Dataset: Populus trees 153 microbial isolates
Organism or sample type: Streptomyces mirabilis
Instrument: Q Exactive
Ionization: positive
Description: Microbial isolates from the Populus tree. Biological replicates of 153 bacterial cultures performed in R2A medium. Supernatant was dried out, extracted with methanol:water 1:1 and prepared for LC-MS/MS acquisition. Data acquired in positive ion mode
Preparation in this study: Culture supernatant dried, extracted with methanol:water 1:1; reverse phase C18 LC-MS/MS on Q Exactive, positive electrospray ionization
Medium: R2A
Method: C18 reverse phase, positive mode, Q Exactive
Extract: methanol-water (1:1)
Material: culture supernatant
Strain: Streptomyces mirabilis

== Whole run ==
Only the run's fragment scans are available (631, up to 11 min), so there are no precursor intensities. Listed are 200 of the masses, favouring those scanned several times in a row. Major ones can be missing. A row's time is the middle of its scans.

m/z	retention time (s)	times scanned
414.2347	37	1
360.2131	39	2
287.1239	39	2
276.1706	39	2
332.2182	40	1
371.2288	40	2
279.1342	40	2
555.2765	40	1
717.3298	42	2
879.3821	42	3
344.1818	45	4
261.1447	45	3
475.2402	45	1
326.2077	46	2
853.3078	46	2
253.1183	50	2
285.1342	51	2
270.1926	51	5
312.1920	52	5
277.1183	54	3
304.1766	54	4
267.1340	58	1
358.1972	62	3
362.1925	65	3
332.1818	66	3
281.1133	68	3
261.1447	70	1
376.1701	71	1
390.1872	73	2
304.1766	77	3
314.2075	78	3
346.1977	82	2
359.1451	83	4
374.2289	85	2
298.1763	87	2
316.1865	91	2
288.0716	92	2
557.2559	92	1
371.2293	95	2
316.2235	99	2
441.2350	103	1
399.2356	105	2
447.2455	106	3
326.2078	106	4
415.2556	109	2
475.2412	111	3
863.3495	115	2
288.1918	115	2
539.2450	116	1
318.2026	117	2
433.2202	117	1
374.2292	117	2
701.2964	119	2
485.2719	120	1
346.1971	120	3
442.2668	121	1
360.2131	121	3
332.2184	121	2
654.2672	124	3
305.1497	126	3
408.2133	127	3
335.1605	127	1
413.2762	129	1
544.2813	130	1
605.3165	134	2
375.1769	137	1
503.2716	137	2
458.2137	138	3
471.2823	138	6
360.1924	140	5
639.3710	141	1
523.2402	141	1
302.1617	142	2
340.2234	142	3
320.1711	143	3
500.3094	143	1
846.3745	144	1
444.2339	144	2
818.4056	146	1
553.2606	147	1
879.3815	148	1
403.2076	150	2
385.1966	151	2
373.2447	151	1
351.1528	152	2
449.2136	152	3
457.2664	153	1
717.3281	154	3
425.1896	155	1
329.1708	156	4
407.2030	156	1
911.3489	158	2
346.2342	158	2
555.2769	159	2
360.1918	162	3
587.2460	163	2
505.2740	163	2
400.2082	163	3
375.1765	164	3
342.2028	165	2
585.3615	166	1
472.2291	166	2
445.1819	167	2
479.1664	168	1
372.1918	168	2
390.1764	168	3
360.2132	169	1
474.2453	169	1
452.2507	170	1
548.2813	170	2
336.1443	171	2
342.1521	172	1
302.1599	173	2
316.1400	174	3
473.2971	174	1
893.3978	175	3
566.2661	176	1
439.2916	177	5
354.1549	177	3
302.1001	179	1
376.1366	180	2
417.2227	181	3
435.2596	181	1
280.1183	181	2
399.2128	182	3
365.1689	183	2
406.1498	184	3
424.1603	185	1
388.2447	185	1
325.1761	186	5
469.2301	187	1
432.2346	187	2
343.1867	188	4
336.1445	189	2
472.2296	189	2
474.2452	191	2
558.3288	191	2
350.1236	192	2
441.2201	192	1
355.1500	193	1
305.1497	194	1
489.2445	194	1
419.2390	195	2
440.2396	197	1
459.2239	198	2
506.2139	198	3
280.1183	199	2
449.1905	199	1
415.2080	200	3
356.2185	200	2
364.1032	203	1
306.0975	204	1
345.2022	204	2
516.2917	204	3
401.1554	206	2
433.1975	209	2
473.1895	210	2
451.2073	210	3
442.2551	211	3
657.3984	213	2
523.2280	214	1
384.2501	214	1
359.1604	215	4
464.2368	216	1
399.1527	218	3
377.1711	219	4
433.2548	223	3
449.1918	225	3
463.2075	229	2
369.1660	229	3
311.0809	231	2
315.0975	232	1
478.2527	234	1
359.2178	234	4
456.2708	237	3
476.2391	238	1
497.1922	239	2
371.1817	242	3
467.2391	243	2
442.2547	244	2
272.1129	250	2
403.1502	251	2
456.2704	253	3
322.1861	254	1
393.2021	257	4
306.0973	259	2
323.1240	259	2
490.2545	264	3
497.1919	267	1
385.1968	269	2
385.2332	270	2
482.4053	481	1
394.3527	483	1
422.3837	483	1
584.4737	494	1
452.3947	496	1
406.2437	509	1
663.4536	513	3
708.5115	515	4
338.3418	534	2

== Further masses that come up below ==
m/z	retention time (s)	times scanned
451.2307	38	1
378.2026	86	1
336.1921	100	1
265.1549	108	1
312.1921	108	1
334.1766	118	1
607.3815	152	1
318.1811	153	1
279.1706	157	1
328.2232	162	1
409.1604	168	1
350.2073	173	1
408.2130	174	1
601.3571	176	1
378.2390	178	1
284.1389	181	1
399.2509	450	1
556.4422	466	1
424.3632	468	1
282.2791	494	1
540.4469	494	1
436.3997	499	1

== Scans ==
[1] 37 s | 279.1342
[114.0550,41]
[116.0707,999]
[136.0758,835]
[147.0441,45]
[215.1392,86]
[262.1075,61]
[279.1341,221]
C14H18N2O4, seen as [M+H]+. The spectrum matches tyrosyl-proline, NC(Cc1ccc(O)cc1)C(=O)N1CCCC1C(=O)O (MSI level 2).
Assigned peaks: m/z 114.0550 C5H8NO2+ (piece *N1CCCC1C(=O)O); m/z 116.0707 C5H10NO2+ (piece *N1CCCC1C(=O)O); m/z 136.0758 C8H10NO+ tyrosine immonium; m/z 147.0441 C9H7O2+; m/z 262.1075 C14H16NO4+ loss of NH3; m/z 279.1341 precursor

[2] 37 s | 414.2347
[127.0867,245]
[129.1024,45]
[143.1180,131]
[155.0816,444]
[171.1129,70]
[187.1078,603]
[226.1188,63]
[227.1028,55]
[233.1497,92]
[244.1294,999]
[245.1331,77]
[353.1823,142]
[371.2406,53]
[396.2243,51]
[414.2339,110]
[M+H]+ of C18H31N5O6; probably CC(N)C(=O)NC(C(=O)NCC(=O)N1CCCC1C(=O)NC(C)C(=O)O)C(C)C or a near isomer. Estimated probability 0.72. Class: Polypeptides.
Assigned peaks: m/z 127.0867 C6H11N2O+; m/z 129.1024 C6H13N2O+; m/z 143.1180 C7H15N2O+; m/z 155.0816 C7H11N2O2+; m/z 171.1129 C8H15N2O2+; m/z 187.1078 C8H15N2O3+; m/z 226.1188 C10H16N3O3+; m/z 227.1028 C10H15N2O4+; m/z 233.1497 C10H21N2O4+; m/z 244.1294 C10H18N3O4+; m/z 353.1823 C16H25N4O5+ loss of C2H7NO; m/z 396.2243 C18H30N5O5+ loss of H2O; m/z 414.2339 precursor

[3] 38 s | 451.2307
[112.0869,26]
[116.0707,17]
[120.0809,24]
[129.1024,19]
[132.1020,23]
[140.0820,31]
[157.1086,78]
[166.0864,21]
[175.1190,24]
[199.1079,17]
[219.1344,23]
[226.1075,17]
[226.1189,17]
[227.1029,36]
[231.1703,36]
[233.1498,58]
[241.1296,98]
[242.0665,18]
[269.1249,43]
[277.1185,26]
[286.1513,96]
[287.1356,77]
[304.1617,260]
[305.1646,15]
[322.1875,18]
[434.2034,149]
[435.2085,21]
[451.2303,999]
Tentatively Arg-Glu-Phe, NC(N)=NCCCC(N)C(=O)NC(CCC(=O)O)C(=O)NC(Cc1ccccc1)C(=O)O or a related isomer (C20H30N6O6, [M+H]+). Estimated probability 0.52.
Assigned peaks: m/z 112.0869 C5H10N3+; m/z 116.0707 C5H10NO2+; m/z 120.0809 C8H10N+; m/z 129.1024 C6H13N2O+; m/z 132.1020 C6H14NO2+; m/z 140.0820 C6H10N3O+; m/z 157.1086 C6H13N4O+; m/z 166.0864 C9H12NO2+; m/z 175.1190 C6H15N4O2+; m/z 199.1079 C9H15N2O3+; m/z 226.1075 C11H16NO4+; m/z 226.1189 C10H16N3O3+; m/z 227.1029 C10H15N2O4+; m/z 231.1703 C11H23N2O3+; m/z 233.1498 C10H21N2O4+; m/z 241.1296 C10H17N4O3+; m/z 269.1249 C11H17N4O4+; m/z 277.1185 C14H17N2O4+; m/z 286.1513 C11H20N5O4+; m/z 287.1356 C11H19N4O5+; m/z 304.1617 C11H22N5O5+; m/z 322.1875 C15H24N5O3+; m/z 434.2034 C20H28N5O6+ loss of NH3; m/z 451.2303 precursor
Structure candidates for C20H30N6O6 [M+H]+, most likely first: Arg-Glu-Phe, NC(N)=NCCCC(N)C(=O)NC(CCC(=O)O)C(=O)NC(Cc1ccccc1)C(=O)O 0.22; none of these 0.78

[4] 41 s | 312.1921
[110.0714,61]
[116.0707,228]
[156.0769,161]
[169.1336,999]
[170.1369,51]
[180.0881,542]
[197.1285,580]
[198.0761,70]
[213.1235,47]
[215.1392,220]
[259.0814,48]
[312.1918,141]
[M+H]+ of C15H25N3O4; probably Val-pro-pro, CC(C)C(N)C(=O)N1CCCC1C(=O)N1CCCC1C(=O)O or a near isomer. Estimated probability 0.73.
Assigned peaks: m/z 110.0714 C5H8N3+; m/z 116.0707 C5H10NO2+; m/z 156.0769 C6H10N3O2+; m/z 169.1336 C9H17N2O+; m/z 197.1285 C10H17N2O2+; m/z 198.0761 C9H12NO4+; m/z 213.1235 C10H17N2O3+ loss of C5H9NO; m/z 215.1392 C10H19N2O3+ loss of C5H7NO; m/z 312.1918 precursor
Structure candidates for C15H25N3O4 [M+H]+, most likely first: Val-pro-pro, CC(C)C(N)C(=O)N1CCCC1C(=O)N1CCCC1C(=O)O 0.47; Pro-Val-Pro, CC(C)C(NC(=O)C1CCCN1)C(=O)N1CCCC1C(=O)O 0.05; none of these 0.48

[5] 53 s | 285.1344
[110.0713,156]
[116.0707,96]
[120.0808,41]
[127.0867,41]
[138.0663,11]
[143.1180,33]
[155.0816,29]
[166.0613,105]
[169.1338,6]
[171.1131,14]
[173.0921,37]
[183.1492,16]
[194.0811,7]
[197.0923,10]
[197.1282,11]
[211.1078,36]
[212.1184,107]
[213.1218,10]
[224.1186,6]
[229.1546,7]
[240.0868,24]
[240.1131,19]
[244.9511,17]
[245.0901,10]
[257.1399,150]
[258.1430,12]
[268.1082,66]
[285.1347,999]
Tentatively CYCLO(-HIS-PHE), O=C1NC(Cc2cnc[nH]2)C(=O)NC1Cc1ccccc1 or a related isomer (C15H16N4O2, [M+H]+). Estimated probability 0.62.
Assigned peaks: m/z 110.0713 C5H8N3+; m/z 116.0707 C5H10NO2+; m/z 120.0808 C8H10N+; m/z 127.0867 C6H11N2O+; m/z 138.0663 C6H8N3O+; m/z 155.0816 C7H11N2O2+; m/z 166.0613 C7H8N3O2+; m/z 212.1184 C13H14N3+ loss of C2H3NO2; m/z 224.1186 C14H14N3+ loss of CH3NO2; m/z 240.1131 C14H14N3O+ loss of CH3NO; m/z 257.1399 C14H17N4O+ loss of CO; m/z 268.1082 C15H14N3O2+ loss of NH3; m/z 285.1347 precursor

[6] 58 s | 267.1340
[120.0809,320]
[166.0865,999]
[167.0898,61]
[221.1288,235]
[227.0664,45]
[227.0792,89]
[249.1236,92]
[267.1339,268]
[M+H]+ of C13H18N2O4; probably H-Thr-Phe-OH, CC(O)C(N)C(=O)NC(Cc1ccccc1)C(=O)O or a near isomer. Estimated probability 0.83. Class: Carboxylic acids and derivatives.
Assigned peaks: m/z 120.0809 C8H10N+; m/z 166.0865 C9H12NO2+; m/z 221.1288 C12H17N2O2+ loss of CH2O2; m/z 249.1236 C13H17N2O3+ loss of H2O; m/z 267.1339 precursor

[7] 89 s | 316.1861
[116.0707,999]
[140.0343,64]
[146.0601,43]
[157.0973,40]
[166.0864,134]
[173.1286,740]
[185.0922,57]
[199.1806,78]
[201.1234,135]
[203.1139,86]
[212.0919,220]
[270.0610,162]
Tentatively Leu-Ser-Pro, CC(C)CC(N)C(=O)NC(CO)C(=O)N1CCCC1C(=O)O or a related isomer (C14H25N3O5, [M+H]+). Estimated probability 0.51. Class: Carboxylic acids and derivatives.
Assigned peaks: m/z 116.0707 C5H10NO2+; m/z 140.0343 C6H6NO3+; m/z 146.0601 C9H8NO+; m/z 157.0973 C7H13N2O2+; m/z 166.0864 C9H12NO2+; m/z 173.1286 C8H17N2O2+; m/z 185.0922 C8H13N2O3+; m/z 199.1806 C11H23N2O+; m/z 201.1234 C9H17N2O3+; m/z 212.0919 C10H14NO4+

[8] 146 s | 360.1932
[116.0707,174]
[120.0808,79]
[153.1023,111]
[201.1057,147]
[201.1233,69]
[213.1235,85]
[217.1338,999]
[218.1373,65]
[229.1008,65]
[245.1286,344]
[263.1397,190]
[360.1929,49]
[M+H]+ of C19H25N3O4; probably Pro-Phe-Pro, O=C(NC(Cc1ccccc1)C(=O)N1CCCC1C(=O)O)C1CCCN1 or a near isomer. Estimated probability 0.73. Class: Polypeptides.
Assigned peaks: m/z 116.0707 C5H10NO2+; m/z 120.0808 C8H10N+; m/z 153.1023 C8H13N2O+; m/z 201.1233 C9H17N2O3+; m/z 213.1235 C10H17N2O3+; m/z 217.1338 C13H17N2O+; m/z 229.1008 C18H13+; m/z 245.1286 C14H17N2O2+; m/z 263.1397 C14H19N2O3+ loss of C5H7NO; m/z 360.1929 precursor

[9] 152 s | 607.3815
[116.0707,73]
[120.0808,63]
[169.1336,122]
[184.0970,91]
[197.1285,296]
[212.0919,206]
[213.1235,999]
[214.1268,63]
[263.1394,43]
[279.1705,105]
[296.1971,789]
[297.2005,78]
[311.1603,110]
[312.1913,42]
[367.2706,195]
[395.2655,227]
Tentatively CC(C)C(NC(=O)C1CCCN1)C(=O)NC(C(=O)NC(C(=O)N1CCCC1C(=O)N1CCCC1C(=O)O)C(C)C)C(C)C or a related isomer (C30H50N6O7, [M+H]+). Estimated probability 0.63. Class: Polypeptides.
Assigned peaks: m/z 116.0707 C5H10NO2+; m/z 120.0808 C8H10N+; m/z 169.1336 C9H17N2O+; m/z 184.0970 C9H14NO3+; m/z 197.1285 C10H17N2O2+; m/z 212.0919 C10H14NO4+; m/z 213.1235 C10H17N2O3+; m/z 263.1394 C14H19N2O3+; m/z 279.1705 C15H23N2O3+; m/z 296.1971 C15H26N3O3+; m/z 311.1603 C15H23N2O5+; m/z 312.1913 C15H26N3O4+; m/z 395.2655 C20H35N4O4+

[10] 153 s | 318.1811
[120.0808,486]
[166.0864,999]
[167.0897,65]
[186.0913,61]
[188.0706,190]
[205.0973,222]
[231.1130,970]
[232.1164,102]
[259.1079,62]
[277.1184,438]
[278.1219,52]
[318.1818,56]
[M+H]+ of C17H23N3O3; probably H-ile-trp-oh, CCC(C)C(N)C(=O)NC(Cc1c[nH]c2ccccc12)C(=O)O or a near isomer. Estimated probability 0.77. Class: Carboxylic acids and derivatives.
Assigned peaks: m/z 120.0808 C8H10N+; m/z 166.0864 C9H12NO2+; m/z 186.0913 C12H12NO+; m/z 188.0706 C11H10NO2+; m/z 205.0973 C11H13N2O2+; m/z 231.1130 C13H15N2O2+ loss of C4H9NO; m/z 259.1079 C14H15N2O3+ loss of C3H9N; m/z 318.1818 precursor

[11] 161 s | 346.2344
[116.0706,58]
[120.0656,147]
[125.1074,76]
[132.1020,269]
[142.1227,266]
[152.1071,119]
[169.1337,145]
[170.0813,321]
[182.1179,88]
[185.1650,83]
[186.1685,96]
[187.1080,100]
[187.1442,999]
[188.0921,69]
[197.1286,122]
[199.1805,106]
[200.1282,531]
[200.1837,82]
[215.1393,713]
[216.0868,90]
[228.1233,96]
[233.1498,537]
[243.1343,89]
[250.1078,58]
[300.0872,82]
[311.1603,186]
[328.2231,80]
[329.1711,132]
Tentatively Thr-Leu-Ile, CCC(C)C(NC(=O)C(CC(C)C)NC(=O)C(N)C(C)O)C(=O)O or a related isomer (C16H31N3O5, [M+H]+). Estimated probability 0.50.
Assigned peaks: m/z 116.0706 C5H10NO2+; m/z 120.0656 C4H10NO3+; m/z 125.1074 C7H13N2+; m/z 132.1020 C6H14NO2+; m/z 142.1227 C8H16NO+; m/z 152.1071 C9H14NO+; m/z 169.1337 C9H17N2O+; m/z 170.0813 C8H12NO3+; m/z 182.1179 C10H16NO2+; m/z 185.1650 C10H21N2O+; m/z 187.1080 C8H15N2O3+; m/z 187.1442 C9H19N2O2+; m/z 188.0921 C8H14NO4+; m/z 197.1286 C10H17N2O2+; m/z 199.1805 C11H23N2O+; m/z 200.1282 C10H18NO3+; m/z 215.1393 C10H19N2O3+; m/z 216.0868 C9H14NO5+; m/z 228.1233 C11H18NO4+; m/z 233.1498 C10H21N2O4+; m/z 243.1343 C11H19N2O4+; m/z 328.2231 C16H30N3O4+ loss of H2O

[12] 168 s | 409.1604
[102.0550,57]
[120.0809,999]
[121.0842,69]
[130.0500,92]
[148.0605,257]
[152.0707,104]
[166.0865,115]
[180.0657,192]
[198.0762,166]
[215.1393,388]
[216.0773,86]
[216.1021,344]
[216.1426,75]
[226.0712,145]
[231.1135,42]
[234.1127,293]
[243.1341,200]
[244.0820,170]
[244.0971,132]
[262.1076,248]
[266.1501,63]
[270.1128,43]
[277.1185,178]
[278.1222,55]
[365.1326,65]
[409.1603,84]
Tentatively O=C(O)CCCC(=O)NC(CCC(=O)O)C(=O)NC(Cc1ccccc1)C(=O)O or a related isomer (C19H24N2O8, [M+H]+). Estimated probability 0.52.
Assigned peaks: m/z 102.0550 C4H8NO2+; m/z 120.0809 C8H10N+; m/z 130.0500 C5H8NO3+; m/z 148.0605 C5H10NO4+; m/z 152.0707 C8H10NO2+; m/z 166.0865 C9H12NO2+; m/z 180.0657 C9H10NO3+; m/z 198.0762 C9H12NO4+; m/z 215.1393 C10H19N2O3+; m/z 216.1021 C13H14NO2+; m/z 226.0712 C10H12NO5+; m/z 231.1135 C13H15N2O2+; m/z 234.1127 C13H16NO3+; m/z 243.1341 C11H19N2O4+; m/z 244.0820 C10H14NO6+; m/z 244.0971 C14H14NO3+; m/z 262.1076 C14H16NO4+; m/z 270.1128 C16H16NO3+; m/z 277.1185 C14H17N2O4+; m/z 409.1603 precursor
Structure candidates for C19H24N2O8 [M+H]+, most likely first: O=C(O)CCCC(=O)NC(CCC(=O)O)C(=O)NC(Cc1ccccc1)C(=O)O 0.33; none of these 0.67

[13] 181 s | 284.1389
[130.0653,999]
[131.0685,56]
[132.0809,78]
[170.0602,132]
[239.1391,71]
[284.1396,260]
C16H17N3O2, seen as [M+H]+. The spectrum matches cyclo(L-Trp-L-Pro), c1[nH]c2ccccc2c1CC1NC(=O)C2CCCN2C1=O (MSI level 2).
Assigned peaks: m/z 130.0653 C9H8N+ indolylmethyl (quinolinium); m/z 132.0809 C9H10N+ (piece *Cc1c[nH]c2ccccc12); m/z 170.0602 C11H8NO+; m/z 284.1396 precursor

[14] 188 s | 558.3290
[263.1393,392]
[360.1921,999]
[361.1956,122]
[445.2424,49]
[M+H]+ of C29H43N5O6; probably CC(C)C(N)C(=O)NC(C(=O)N1CCCC1C(=O)N1CCCC1C(=O)NC(Cc1ccccc1)C(=O)O)C(C)C or a near isomer. Estimated probability 0.77. Class: Polypeptides.
Assigned peaks: m/z 263.1393 C14H19N2O3+; m/z 360.1921 C19H26N3O4+

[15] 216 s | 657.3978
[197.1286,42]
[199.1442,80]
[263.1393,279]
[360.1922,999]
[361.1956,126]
[M+H]+ of C34H52N6O7; probably CC(C)C(N)C(=O)NC(C(=O)NC(C(=O)N1CCCC1C(=O)N1CCCC1C(=O)NC(Cc1ccccc1)C(=O)O)C(C)C)C(C)C or a near isomer. Estimated probability 0.72. Class: Polypeptides.
Assigned peaks: m/z 197.1286 C10H17N2O2+; m/z 199.1442 C10H19N2O2+; m/z 263.1393 C14H19N2O3+; m/z 360.1922 C19H26N3O4+

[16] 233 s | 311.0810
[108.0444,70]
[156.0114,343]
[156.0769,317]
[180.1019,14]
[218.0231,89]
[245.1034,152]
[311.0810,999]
Level 2: Sulfadimethoxine | C12H14N4O4S | [M+H]+ | COc1cc(NS(=O)(=O)c2ccc(N)cc2)nc(OC)n1. Compound class: Benzenoids > Benzene and substituted derivatives.
Assigned peaks: m/z 108.0444 C6H6NO+; m/z 156.0114 C6H6NO2S+ (piece *S(=O)(=O)c1ccc(N)cc1); m/z 156.0769 C6H10N3O2+ (piece *Nc1cc(OC)nc(OC)n1); m/z 218.0231 C6H8N3O4S+ (piece *S(=O)(=O)Nc1cc(OC)nc(OC)n1); m/z 245.1034 C12H13N4O2+ loss of H2O2S; m/z 311.0810 precursor

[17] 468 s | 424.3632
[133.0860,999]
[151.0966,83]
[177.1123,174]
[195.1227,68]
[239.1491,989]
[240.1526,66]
[M+NH4]+ of C22H46O6; probably Laureth-5, CCCCCCCCCCCCOCCOCCOCCOCCOCCO or a near isomer. Estimated probability 0.79.
Assigned peaks: m/z 151.0966 C6H15O4+; m/z 195.1227 C8H19O5+; m/z 239.1491 C10H23O6+
Structure candidates for C22H46O6 [M+NH4]+, most likely first: Laureth-5, CCCCCCCCCCCCOCCOCCOCCOCCOCCO 0.44; CCCCCCCCCCC(C)OCCOCCOCCOCCOCCO 0.17; CCCCCCCCCC(CC)OCCOCCOCCOCCOCCO 0.04; CCCCCCCC(CCCC)OCCOCCOCCOCCOCCO 0.03; none of these 0.32

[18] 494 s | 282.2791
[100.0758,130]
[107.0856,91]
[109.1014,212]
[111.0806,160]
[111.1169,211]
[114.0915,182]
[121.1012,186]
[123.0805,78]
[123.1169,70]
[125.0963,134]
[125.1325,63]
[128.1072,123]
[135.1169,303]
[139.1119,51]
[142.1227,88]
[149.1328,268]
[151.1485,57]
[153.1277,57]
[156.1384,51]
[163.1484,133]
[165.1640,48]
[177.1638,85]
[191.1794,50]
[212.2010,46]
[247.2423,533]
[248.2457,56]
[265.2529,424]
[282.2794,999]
A weak lead: FA 18:1 amide, C18H35NO, [M+H]+. Estimated probability 0.52.
Assigned peaks: m/z 100.0758 C5H10NO+; m/z 107.0856 C8H11+; m/z 109.1014 C8H13+; m/z 111.0806 C7H11O+; m/z 111.1169 C8H15+; m/z 114.0915 C6H12NO+; m/z 121.1012 C9H13+; m/z 123.0805 C8H11O+; m/z 123.1169 C9H15+; m/z 125.0963 C8H13O+; m/z 125.1325 C9H17+; m/z 128.1072 C7H14NO+; m/z 135.1169 C10H15+; m/z 139.1119 C9H15O+; m/z 142.1227 C8H16NO+; m/z 149.1328 C11H17+; m/z 151.1485 C11H19+; m/z 153.1277 C10H17O+; m/z 156.1384 C9H18NO+; m/z 165.1640 C12H21+; m/z 212.2010 C13H26NO+ loss of C5H10; m/z 247.2423 C18H31+ loss of H2O + NH3; m/z 265.2529 C18H33O+ loss of NH3; m/z 282.2794 precursor

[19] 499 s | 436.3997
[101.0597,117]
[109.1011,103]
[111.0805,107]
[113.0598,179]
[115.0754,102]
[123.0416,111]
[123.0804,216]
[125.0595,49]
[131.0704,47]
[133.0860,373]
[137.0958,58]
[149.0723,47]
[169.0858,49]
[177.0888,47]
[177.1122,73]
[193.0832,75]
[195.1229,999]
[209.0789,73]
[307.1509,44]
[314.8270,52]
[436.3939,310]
Tentatively 2-[2-[2-(2-hexadecoxyethoxy)ethoxy]ethoxy]ethanol, CCCCCCCCCCCCCCCCOCCOCCOCCOCCO or a related isomer (C24H50O5, [M+NH4]+). Estimated probability 0.65. Class: Organooxygen compounds.
Assigned peaks: m/z 101.0597 C5H9O2+; m/z 109.1011 C8H13+; m/z 111.0805 C7H11O+; m/z 113.0598 C6H9O2+; m/z 115.0754 C6H11O2+; m/z 123.0804 C8H11O+; m/z 125.0595 C7H9O2+; m/z 131.0704 C6H11O3+; m/z 137.0958 C9H13O+; m/z 195.1229 C8H19O5+

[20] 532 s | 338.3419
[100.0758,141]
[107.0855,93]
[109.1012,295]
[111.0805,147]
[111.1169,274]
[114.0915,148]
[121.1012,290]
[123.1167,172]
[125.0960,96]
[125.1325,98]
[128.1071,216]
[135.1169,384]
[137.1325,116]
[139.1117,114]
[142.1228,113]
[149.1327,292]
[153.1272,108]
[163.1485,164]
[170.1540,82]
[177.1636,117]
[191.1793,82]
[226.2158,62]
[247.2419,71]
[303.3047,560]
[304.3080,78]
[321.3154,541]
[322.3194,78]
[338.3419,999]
[M+H]+ of C22H43NO. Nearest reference: FA 22:1 amide; the fit is partial.
Assigned peaks: m/z 109.1012 C8H13+; m/z 111.1169 C8H15+; m/z 114.0915 C6H12NO+; m/z 121.1012 C9H13+; m/z 123.1167 C9H15+; m/z 125.1325 C9H17+; m/z 128.1071 C7H14NO+; m/z 135.1169 C10H15+; m/z 137.1325 C10H17+; m/z 139.1117 C9H15O+; m/z 142.1228 C8H16NO+; m/z 149.1327 C11H17+; m/z 153.1272 C10H17O+; m/z 163.1485 C12H19+; m/z 170.1540 C10H20NO+; m/z 177.1636 C13H21+; m/z 226.2158 C14H28NO+; m/z 303.3047 C22H39+ loss of H2O + NH3; m/z 321.3154 C22H41O+ loss of NH3; m/z 338.3419 precursor

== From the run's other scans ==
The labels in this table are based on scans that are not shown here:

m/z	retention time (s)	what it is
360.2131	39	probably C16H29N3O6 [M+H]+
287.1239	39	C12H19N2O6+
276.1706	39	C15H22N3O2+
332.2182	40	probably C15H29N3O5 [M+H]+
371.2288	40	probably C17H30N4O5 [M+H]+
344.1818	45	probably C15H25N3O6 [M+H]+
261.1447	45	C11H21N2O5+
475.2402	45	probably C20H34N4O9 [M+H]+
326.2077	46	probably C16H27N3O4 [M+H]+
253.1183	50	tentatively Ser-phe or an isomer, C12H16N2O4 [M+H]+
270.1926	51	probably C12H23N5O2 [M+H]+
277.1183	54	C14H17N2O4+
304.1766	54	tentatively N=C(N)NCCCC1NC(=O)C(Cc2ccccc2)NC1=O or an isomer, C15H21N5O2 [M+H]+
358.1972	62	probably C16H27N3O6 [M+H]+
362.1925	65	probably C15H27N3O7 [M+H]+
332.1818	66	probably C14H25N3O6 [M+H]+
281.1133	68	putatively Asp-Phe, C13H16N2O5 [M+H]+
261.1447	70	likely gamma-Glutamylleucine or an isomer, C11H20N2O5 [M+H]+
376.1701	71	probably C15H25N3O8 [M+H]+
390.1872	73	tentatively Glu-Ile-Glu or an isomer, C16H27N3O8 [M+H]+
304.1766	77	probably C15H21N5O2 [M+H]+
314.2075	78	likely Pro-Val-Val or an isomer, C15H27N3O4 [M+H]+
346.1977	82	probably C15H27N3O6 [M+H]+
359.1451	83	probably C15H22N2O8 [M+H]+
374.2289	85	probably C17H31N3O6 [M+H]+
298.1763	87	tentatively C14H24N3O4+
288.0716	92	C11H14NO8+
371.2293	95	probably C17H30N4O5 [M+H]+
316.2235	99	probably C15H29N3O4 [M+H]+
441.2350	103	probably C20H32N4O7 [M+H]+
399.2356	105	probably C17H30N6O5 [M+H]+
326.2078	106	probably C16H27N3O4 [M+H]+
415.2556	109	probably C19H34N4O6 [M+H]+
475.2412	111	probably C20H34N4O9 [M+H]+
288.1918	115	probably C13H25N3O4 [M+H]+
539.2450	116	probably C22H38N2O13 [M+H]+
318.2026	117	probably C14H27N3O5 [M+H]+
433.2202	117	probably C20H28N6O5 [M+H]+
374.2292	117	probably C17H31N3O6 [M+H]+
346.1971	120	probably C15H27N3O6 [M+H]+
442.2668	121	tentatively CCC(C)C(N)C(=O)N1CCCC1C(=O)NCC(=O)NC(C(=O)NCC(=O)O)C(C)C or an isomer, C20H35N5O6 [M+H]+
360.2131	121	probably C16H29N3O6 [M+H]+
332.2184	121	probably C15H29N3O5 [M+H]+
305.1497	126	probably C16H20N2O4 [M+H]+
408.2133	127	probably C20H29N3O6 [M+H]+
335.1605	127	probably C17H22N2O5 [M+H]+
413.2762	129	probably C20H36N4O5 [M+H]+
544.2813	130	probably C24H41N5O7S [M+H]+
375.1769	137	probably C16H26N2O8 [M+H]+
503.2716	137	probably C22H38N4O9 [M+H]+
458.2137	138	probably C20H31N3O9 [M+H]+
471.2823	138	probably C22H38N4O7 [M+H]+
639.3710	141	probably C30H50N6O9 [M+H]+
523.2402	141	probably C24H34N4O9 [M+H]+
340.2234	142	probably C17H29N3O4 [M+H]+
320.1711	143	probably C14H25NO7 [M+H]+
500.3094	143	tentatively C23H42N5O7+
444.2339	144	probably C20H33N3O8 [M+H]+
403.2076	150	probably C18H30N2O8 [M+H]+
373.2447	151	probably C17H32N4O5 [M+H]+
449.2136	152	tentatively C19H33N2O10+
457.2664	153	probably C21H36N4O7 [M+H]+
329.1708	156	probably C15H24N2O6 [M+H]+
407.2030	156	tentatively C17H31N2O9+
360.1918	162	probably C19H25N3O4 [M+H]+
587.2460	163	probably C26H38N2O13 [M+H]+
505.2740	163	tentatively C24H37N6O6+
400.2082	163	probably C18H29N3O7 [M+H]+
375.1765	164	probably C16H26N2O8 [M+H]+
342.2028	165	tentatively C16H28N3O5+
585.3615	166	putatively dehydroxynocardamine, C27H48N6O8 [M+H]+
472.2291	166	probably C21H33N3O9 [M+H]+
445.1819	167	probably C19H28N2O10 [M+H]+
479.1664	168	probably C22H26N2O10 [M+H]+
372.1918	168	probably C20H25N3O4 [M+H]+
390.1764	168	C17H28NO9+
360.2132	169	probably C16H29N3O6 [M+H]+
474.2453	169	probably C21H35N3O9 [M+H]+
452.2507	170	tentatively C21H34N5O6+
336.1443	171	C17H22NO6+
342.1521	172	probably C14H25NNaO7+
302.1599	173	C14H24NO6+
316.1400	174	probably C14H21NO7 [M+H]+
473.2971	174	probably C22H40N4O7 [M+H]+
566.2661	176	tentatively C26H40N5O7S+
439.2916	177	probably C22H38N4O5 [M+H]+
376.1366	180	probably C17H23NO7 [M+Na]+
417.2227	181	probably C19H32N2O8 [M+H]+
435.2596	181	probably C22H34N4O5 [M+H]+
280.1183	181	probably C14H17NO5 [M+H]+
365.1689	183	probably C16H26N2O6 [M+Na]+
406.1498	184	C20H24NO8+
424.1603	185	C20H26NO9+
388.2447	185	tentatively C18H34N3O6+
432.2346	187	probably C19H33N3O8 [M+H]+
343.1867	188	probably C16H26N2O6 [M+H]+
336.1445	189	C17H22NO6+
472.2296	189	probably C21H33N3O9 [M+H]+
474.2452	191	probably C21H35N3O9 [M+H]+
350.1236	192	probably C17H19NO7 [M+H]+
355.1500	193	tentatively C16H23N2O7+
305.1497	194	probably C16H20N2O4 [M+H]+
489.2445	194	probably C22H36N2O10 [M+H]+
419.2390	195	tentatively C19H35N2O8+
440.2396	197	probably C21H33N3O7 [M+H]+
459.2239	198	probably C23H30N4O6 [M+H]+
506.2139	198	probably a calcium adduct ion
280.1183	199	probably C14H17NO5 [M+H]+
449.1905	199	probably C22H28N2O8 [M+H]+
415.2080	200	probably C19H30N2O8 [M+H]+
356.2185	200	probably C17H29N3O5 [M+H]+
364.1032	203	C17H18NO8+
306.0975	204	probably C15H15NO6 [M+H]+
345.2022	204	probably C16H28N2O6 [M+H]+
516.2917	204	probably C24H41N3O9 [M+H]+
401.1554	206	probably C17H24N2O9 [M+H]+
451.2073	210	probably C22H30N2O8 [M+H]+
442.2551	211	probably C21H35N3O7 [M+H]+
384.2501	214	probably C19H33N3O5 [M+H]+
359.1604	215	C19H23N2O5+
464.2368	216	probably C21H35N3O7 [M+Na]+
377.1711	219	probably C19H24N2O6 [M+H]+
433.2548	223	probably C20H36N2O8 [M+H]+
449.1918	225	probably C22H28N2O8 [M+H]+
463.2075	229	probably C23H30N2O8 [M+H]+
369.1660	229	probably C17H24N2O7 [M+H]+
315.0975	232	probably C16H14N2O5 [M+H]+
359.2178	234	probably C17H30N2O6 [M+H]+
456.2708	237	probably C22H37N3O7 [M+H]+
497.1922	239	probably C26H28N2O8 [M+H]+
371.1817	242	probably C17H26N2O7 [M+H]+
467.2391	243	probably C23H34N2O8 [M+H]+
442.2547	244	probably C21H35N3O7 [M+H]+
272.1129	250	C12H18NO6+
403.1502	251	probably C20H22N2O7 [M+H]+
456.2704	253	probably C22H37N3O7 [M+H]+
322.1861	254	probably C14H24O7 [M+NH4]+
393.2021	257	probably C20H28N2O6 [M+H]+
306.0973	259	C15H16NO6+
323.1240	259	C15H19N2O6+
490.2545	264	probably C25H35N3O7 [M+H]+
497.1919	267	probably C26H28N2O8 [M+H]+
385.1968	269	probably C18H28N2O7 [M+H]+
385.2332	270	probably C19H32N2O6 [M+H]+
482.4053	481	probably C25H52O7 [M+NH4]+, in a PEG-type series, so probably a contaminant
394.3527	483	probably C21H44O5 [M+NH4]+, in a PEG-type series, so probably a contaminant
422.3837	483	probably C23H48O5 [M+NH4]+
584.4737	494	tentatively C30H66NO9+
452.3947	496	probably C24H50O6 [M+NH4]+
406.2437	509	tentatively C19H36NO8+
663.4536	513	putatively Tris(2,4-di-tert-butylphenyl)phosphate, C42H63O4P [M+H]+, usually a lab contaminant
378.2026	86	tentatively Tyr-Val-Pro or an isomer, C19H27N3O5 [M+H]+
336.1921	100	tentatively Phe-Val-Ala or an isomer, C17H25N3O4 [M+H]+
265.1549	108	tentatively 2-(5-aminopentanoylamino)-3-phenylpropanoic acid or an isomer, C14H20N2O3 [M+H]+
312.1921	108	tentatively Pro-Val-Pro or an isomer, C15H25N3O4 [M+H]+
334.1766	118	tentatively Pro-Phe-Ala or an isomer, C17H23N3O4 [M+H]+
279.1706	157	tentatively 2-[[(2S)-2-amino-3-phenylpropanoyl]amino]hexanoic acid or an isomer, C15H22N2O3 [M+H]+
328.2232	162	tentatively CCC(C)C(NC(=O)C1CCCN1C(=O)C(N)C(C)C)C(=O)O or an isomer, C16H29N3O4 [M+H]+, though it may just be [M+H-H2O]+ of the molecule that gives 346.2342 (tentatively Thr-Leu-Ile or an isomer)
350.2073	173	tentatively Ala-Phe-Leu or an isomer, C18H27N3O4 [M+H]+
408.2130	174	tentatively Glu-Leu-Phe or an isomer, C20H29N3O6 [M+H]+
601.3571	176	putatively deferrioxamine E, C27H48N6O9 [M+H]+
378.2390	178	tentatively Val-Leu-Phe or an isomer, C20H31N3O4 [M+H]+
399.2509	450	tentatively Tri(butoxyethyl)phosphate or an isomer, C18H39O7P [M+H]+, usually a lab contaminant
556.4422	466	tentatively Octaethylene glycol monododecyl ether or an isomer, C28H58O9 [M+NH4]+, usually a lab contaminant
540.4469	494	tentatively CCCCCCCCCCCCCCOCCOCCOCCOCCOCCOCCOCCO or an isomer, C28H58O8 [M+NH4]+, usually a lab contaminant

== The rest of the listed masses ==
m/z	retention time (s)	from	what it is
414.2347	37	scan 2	likely CC(N)C(=O)NC(C(=O)NCC(=O)N1CCCC1C(=O)NC(C)C(=O)O)C(C)C or an isomer, C18H31N5O6 [M+H]+
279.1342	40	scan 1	putatively tyrosyl-proline, C14H18N2O4 [M+H]+
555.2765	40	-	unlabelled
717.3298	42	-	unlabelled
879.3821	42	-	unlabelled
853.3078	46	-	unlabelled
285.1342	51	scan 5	tentatively CYCLO(-HIS-PHE) or an isomer, C15H16N4O2 [M+H]+
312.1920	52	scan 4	likely Val-pro-pro or an isomer, C15H25N3O4 [M+H]+
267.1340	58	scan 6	likely H-Thr-Phe-OH or an isomer, C13H18N2O4 [M+H]+
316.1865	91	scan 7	tentatively Leu-Ser-Pro or an isomer, C14H25N3O5 [M+H]+
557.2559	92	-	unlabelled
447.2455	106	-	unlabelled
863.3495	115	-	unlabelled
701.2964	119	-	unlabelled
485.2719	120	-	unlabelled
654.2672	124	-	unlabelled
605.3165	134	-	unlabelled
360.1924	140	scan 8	likely Pro-Phe-Pro or an isomer, C19H25N3O4 [M+H]+
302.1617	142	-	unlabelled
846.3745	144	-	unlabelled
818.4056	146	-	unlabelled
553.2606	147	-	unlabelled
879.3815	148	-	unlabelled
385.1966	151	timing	probably [M+H-H2O]+ of the molecule that gives 403.2076 (C18H30N2O8)
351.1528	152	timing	probably [M+Na]+ of the molecule that gives 329.1708 (C15H24N2O6)
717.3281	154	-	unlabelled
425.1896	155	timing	probably [M+Na]+ of the molecule that gives 403.2076 (C18H30N2O8)
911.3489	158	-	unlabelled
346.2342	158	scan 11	tentatively Thr-Leu-Ile or an isomer, C16H31N3O5 [M+H]+
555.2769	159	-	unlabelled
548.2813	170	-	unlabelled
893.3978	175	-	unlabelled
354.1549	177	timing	probably [M+H]+ of the molecule that gives 376.1366 (C17H23NO7)
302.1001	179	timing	probably [M+Na]+ of the molecule that gives 280.1183 (C14H17NO5)
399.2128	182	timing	probably [M+H-H2O]+ of the molecule that gives 417.2227 (C19H32N2O8)
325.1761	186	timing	probably [M+H-H2O]+ of the molecule that gives 343.1867 (C16H26N2O6)
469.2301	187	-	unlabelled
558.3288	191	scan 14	likely CC(C)C(N)C(=O)NC(C(=O)N1CCCC1C(=O)N1CCCC1C(=O)NC(Cc1ccccc1)C(=O)O)C(C)C or an isomer, C29H43N5O6 [M+H]+
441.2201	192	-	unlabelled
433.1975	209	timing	probably [M+H-H2O]+ of the molecule that gives 451.2073 (C22H30N2O8)
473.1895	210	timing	probably [M+Na]+ of the molecule that gives 451.2073 (C22H30N2O8)
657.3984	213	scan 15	likely CC(C)C(N)C(=O)NC(C(=O)NC(C(=O)N1CCCC1C(=O)N1CCCC1C(=O)NC(Cc1ccccc1)C(=O)O)C(C)C)C(C)C or an isomer, C34H52N6O7 [M+H]+
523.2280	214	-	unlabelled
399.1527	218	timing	probably [M+Na]+ of the molecule that gives 377.1711 (C19H24N2O6)
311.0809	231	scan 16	putatively Sulfadimethoxine, C12H14N4O4S [M+H]+, often an added standard
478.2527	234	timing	probably [M+Na]+ of the molecule that gives 456.2708 (C22H37N3O7)
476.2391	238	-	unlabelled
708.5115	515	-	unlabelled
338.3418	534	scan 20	tentatively FA 22:1 amide or an isomer, C22H43NO [M+H]+, usually a lab contaminant
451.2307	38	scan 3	tentatively Arg-Glu-Phe or an isomer, C20H30N6O6 [M+H]+
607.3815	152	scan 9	tentatively CC(C)C(NC(=O)C1CCCN1)C(=O)NC(C(=O)NC(C(=O)N1CCCC1C(=O)N1CCCC1C(=O)O)C(C)C)C(C)C or an isomer, C30H50N6O7 [M+H]+
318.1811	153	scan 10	likely H-ile-trp-oh or an isomer, C17H23N3O3 [M+H]+
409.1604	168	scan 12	tentatively O=C(O)CCCC(=O)NC(CCC(=O)O)C(=O)NC(Cc1ccccc1)C(=O)O or an isomer, C19H24N2O8 [M+H]+
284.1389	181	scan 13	putatively cyclo(L-Trp-L-Pro), C16H17N3O2 [M+H]+
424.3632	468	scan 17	likely Laureth-5 or an isomer, C22H46O6 [M+NH4]+, usually a lab contaminant
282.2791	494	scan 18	tentatively FA 18:1 amide, C18H35NO [M+H]+, usually a lab contaminant
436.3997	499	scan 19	tentatively 2-[2-[2-(2-hexadecoxyethoxy)ethoxy]ethoxy]ethanol or an isomer, C24H50O5 [M+NH4]+, usually a lab contaminant

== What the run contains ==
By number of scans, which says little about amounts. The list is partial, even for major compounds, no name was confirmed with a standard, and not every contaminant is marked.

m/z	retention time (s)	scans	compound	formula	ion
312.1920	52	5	likely Val-pro-pro or an isomer	C15H25N3O4	[M+H]+
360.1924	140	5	likely Pro-Phe-Pro or an isomer	C19H25N3O4	[M+H]+
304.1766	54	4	tentatively N=C(N)NCCCC1NC(=O)C(Cc2ccccc2)NC1=O or an isomer	C15H21N5O2	[M+H]+
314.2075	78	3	likely Pro-Val-Val or an isomer	C15H27N3O4	[M+H]+
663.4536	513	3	putatively Tris(2,4-di-tert-butylphenyl)phosphate, usually a lab contaminant	C42H63O4P	[M+H]+
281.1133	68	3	putatively Asp-Phe	C13H16N2O5	[M+H]+
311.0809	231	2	putatively Sulfadimethoxine, often an added standard	C12H14N4O4S	[M+H]+
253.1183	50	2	tentatively Ser-phe or an isomer	C12H16N2O4	[M+H]+
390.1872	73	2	tentatively Glu-Ile-Glu or an isomer	C16H27N3O8	[M+H]+
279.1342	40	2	putatively tyrosyl-proline	C14H18N2O4	[M+H]+
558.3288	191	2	likely CC(C)C(N)C(=O)NC(C(=O)N1CCCC1C(=O)N1CCCC1C(=O)NC(Cc1ccccc1)C(=O)O)C(C)C or an isomer	C29H43N5O6	[M+H]+
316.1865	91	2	tentatively Leu-Ser-Pro or an isomer	C14H25N3O5	[M+H]+
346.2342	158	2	tentatively Thr-Leu-Ile or an isomer	C16H31N3O5	[M+H]+
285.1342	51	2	tentatively CYCLO(-HIS-PHE) or an isomer	C15H16N4O2	[M+H]+
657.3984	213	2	likely CC(C)C(N)C(=O)NC(C(=O)NC(C(=O)N1CCCC1C(=O)N1CCCC1C(=O)NC(Cc1ccccc1)C(=O)O)C(C)C)C(C)C or an isomer	C34H52N6O7	[M+H]+
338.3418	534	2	tentatively FA 22:1 amide or an isomer, usually a lab contaminant	C22H43NO	[M+H]+
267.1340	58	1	likely H-Thr-Phe-OH or an isomer	C13H18N2O4	[M+H]+
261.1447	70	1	likely gamma-Glutamylleucine or an isomer	C11H20N2O5	[M+H]+
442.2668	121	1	tentatively CCC(C)C(N)C(=O)N1CCCC1C(=O)NCC(=O)NC(C(=O)NCC(=O)O)C(C)C or an isomer	C20H35N5O6	[M+H]+
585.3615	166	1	putatively dehydroxynocardamine	C27H48N6O8	[M+H]+
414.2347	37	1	likely CC(N)C(=O)NC(C(=O)NCC(=O)N1CCCC1C(=O)NC(C)C(=O)O)C(C)C or an isomer	C18H31N5O6	[M+H]+
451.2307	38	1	tentatively Arg-Glu-Phe or an isomer	C20H30N6O6	[M+H]+
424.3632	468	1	likely Laureth-5 or an isomer, usually a lab contaminant	C22H46O6	[M+NH4]+
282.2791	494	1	tentatively FA 18:1 amide, usually a lab contaminant	C18H35NO	[M+H]+
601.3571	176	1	putatively deferrioxamine E	C27H48N6O9	[M+H]+
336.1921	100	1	tentatively Phe-Val-Ala or an isomer	C17H25N3O4	[M+H]+
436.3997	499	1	tentatively 2-[2-[2-(2-hexadecoxyethoxy)ethoxy]ethoxy]ethanol or an isomer, usually a lab contaminant	C24H50O5	[M+NH4]+
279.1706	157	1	tentatively 2-[[(2S)-2-amino-3-phenylpropanoyl]amino]hexanoic acid or an isomer	C15H22N2O3	[M+H]+
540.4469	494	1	tentatively CCCCCCCCCCCCCCOCCOCCOCCOCCOCCOCCOCCO or an isomer, usually a lab contaminant	C28H58O8	[M+NH4]+
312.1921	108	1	tentatively Pro-Val-Pro or an isomer	C15H25N3O4	[M+H]+
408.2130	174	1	tentatively Glu-Leu-Phe or an isomer	C20H29N3O6	[M+H]+
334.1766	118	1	tentatively Pro-Phe-Ala or an isomer	C17H23N3O4	[M+H]+
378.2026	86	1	tentatively Tyr-Val-Pro or an isomer	C19H27N3O5	[M+H]+
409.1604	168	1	tentatively O=C(O)CCCC(=O)NC(CCC(=O)O)C(=O)NC(Cc1ccccc1)C(=O)O or an isomer	C19H24N2O8	[M+H]+
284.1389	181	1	putatively cyclo(L-Trp-L-Pro)	C16H17N3O2	[M+H]+
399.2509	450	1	tentatively Tri(butoxyethyl)phosphate or an isomer, usually a lab contaminant	C18H39O7P	[M+H]+
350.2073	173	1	tentatively Ala-Phe-Leu or an isomer	C18H27N3O4	[M+H]+
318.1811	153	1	likely H-ile-trp-oh or an isomer	C17H23N3O3	[M+H]+
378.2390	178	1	tentatively Val-Leu-Phe or an isomer	C20H31N3O4	[M+H]+
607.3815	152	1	tentatively CC(C)C(NC(=O)C1CCCN1)C(=O)NC(C(=O)NC(C(=O)N1CCCC1C(=O)N1CCCC1C(=O)O)C(C)C)C(C)C or an isomer	C30H50N6O7	[M+H]+
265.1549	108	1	tentatively 2-(5-aminopentanoylamino)-3-phenylpropanoic acid or an isomer	C14H20N2O3	[M+H]+
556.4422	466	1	tentatively Octaethylene glycol monododecyl ether or an isomer, usually a lab contaminant	C28H58O9	[M+NH4]+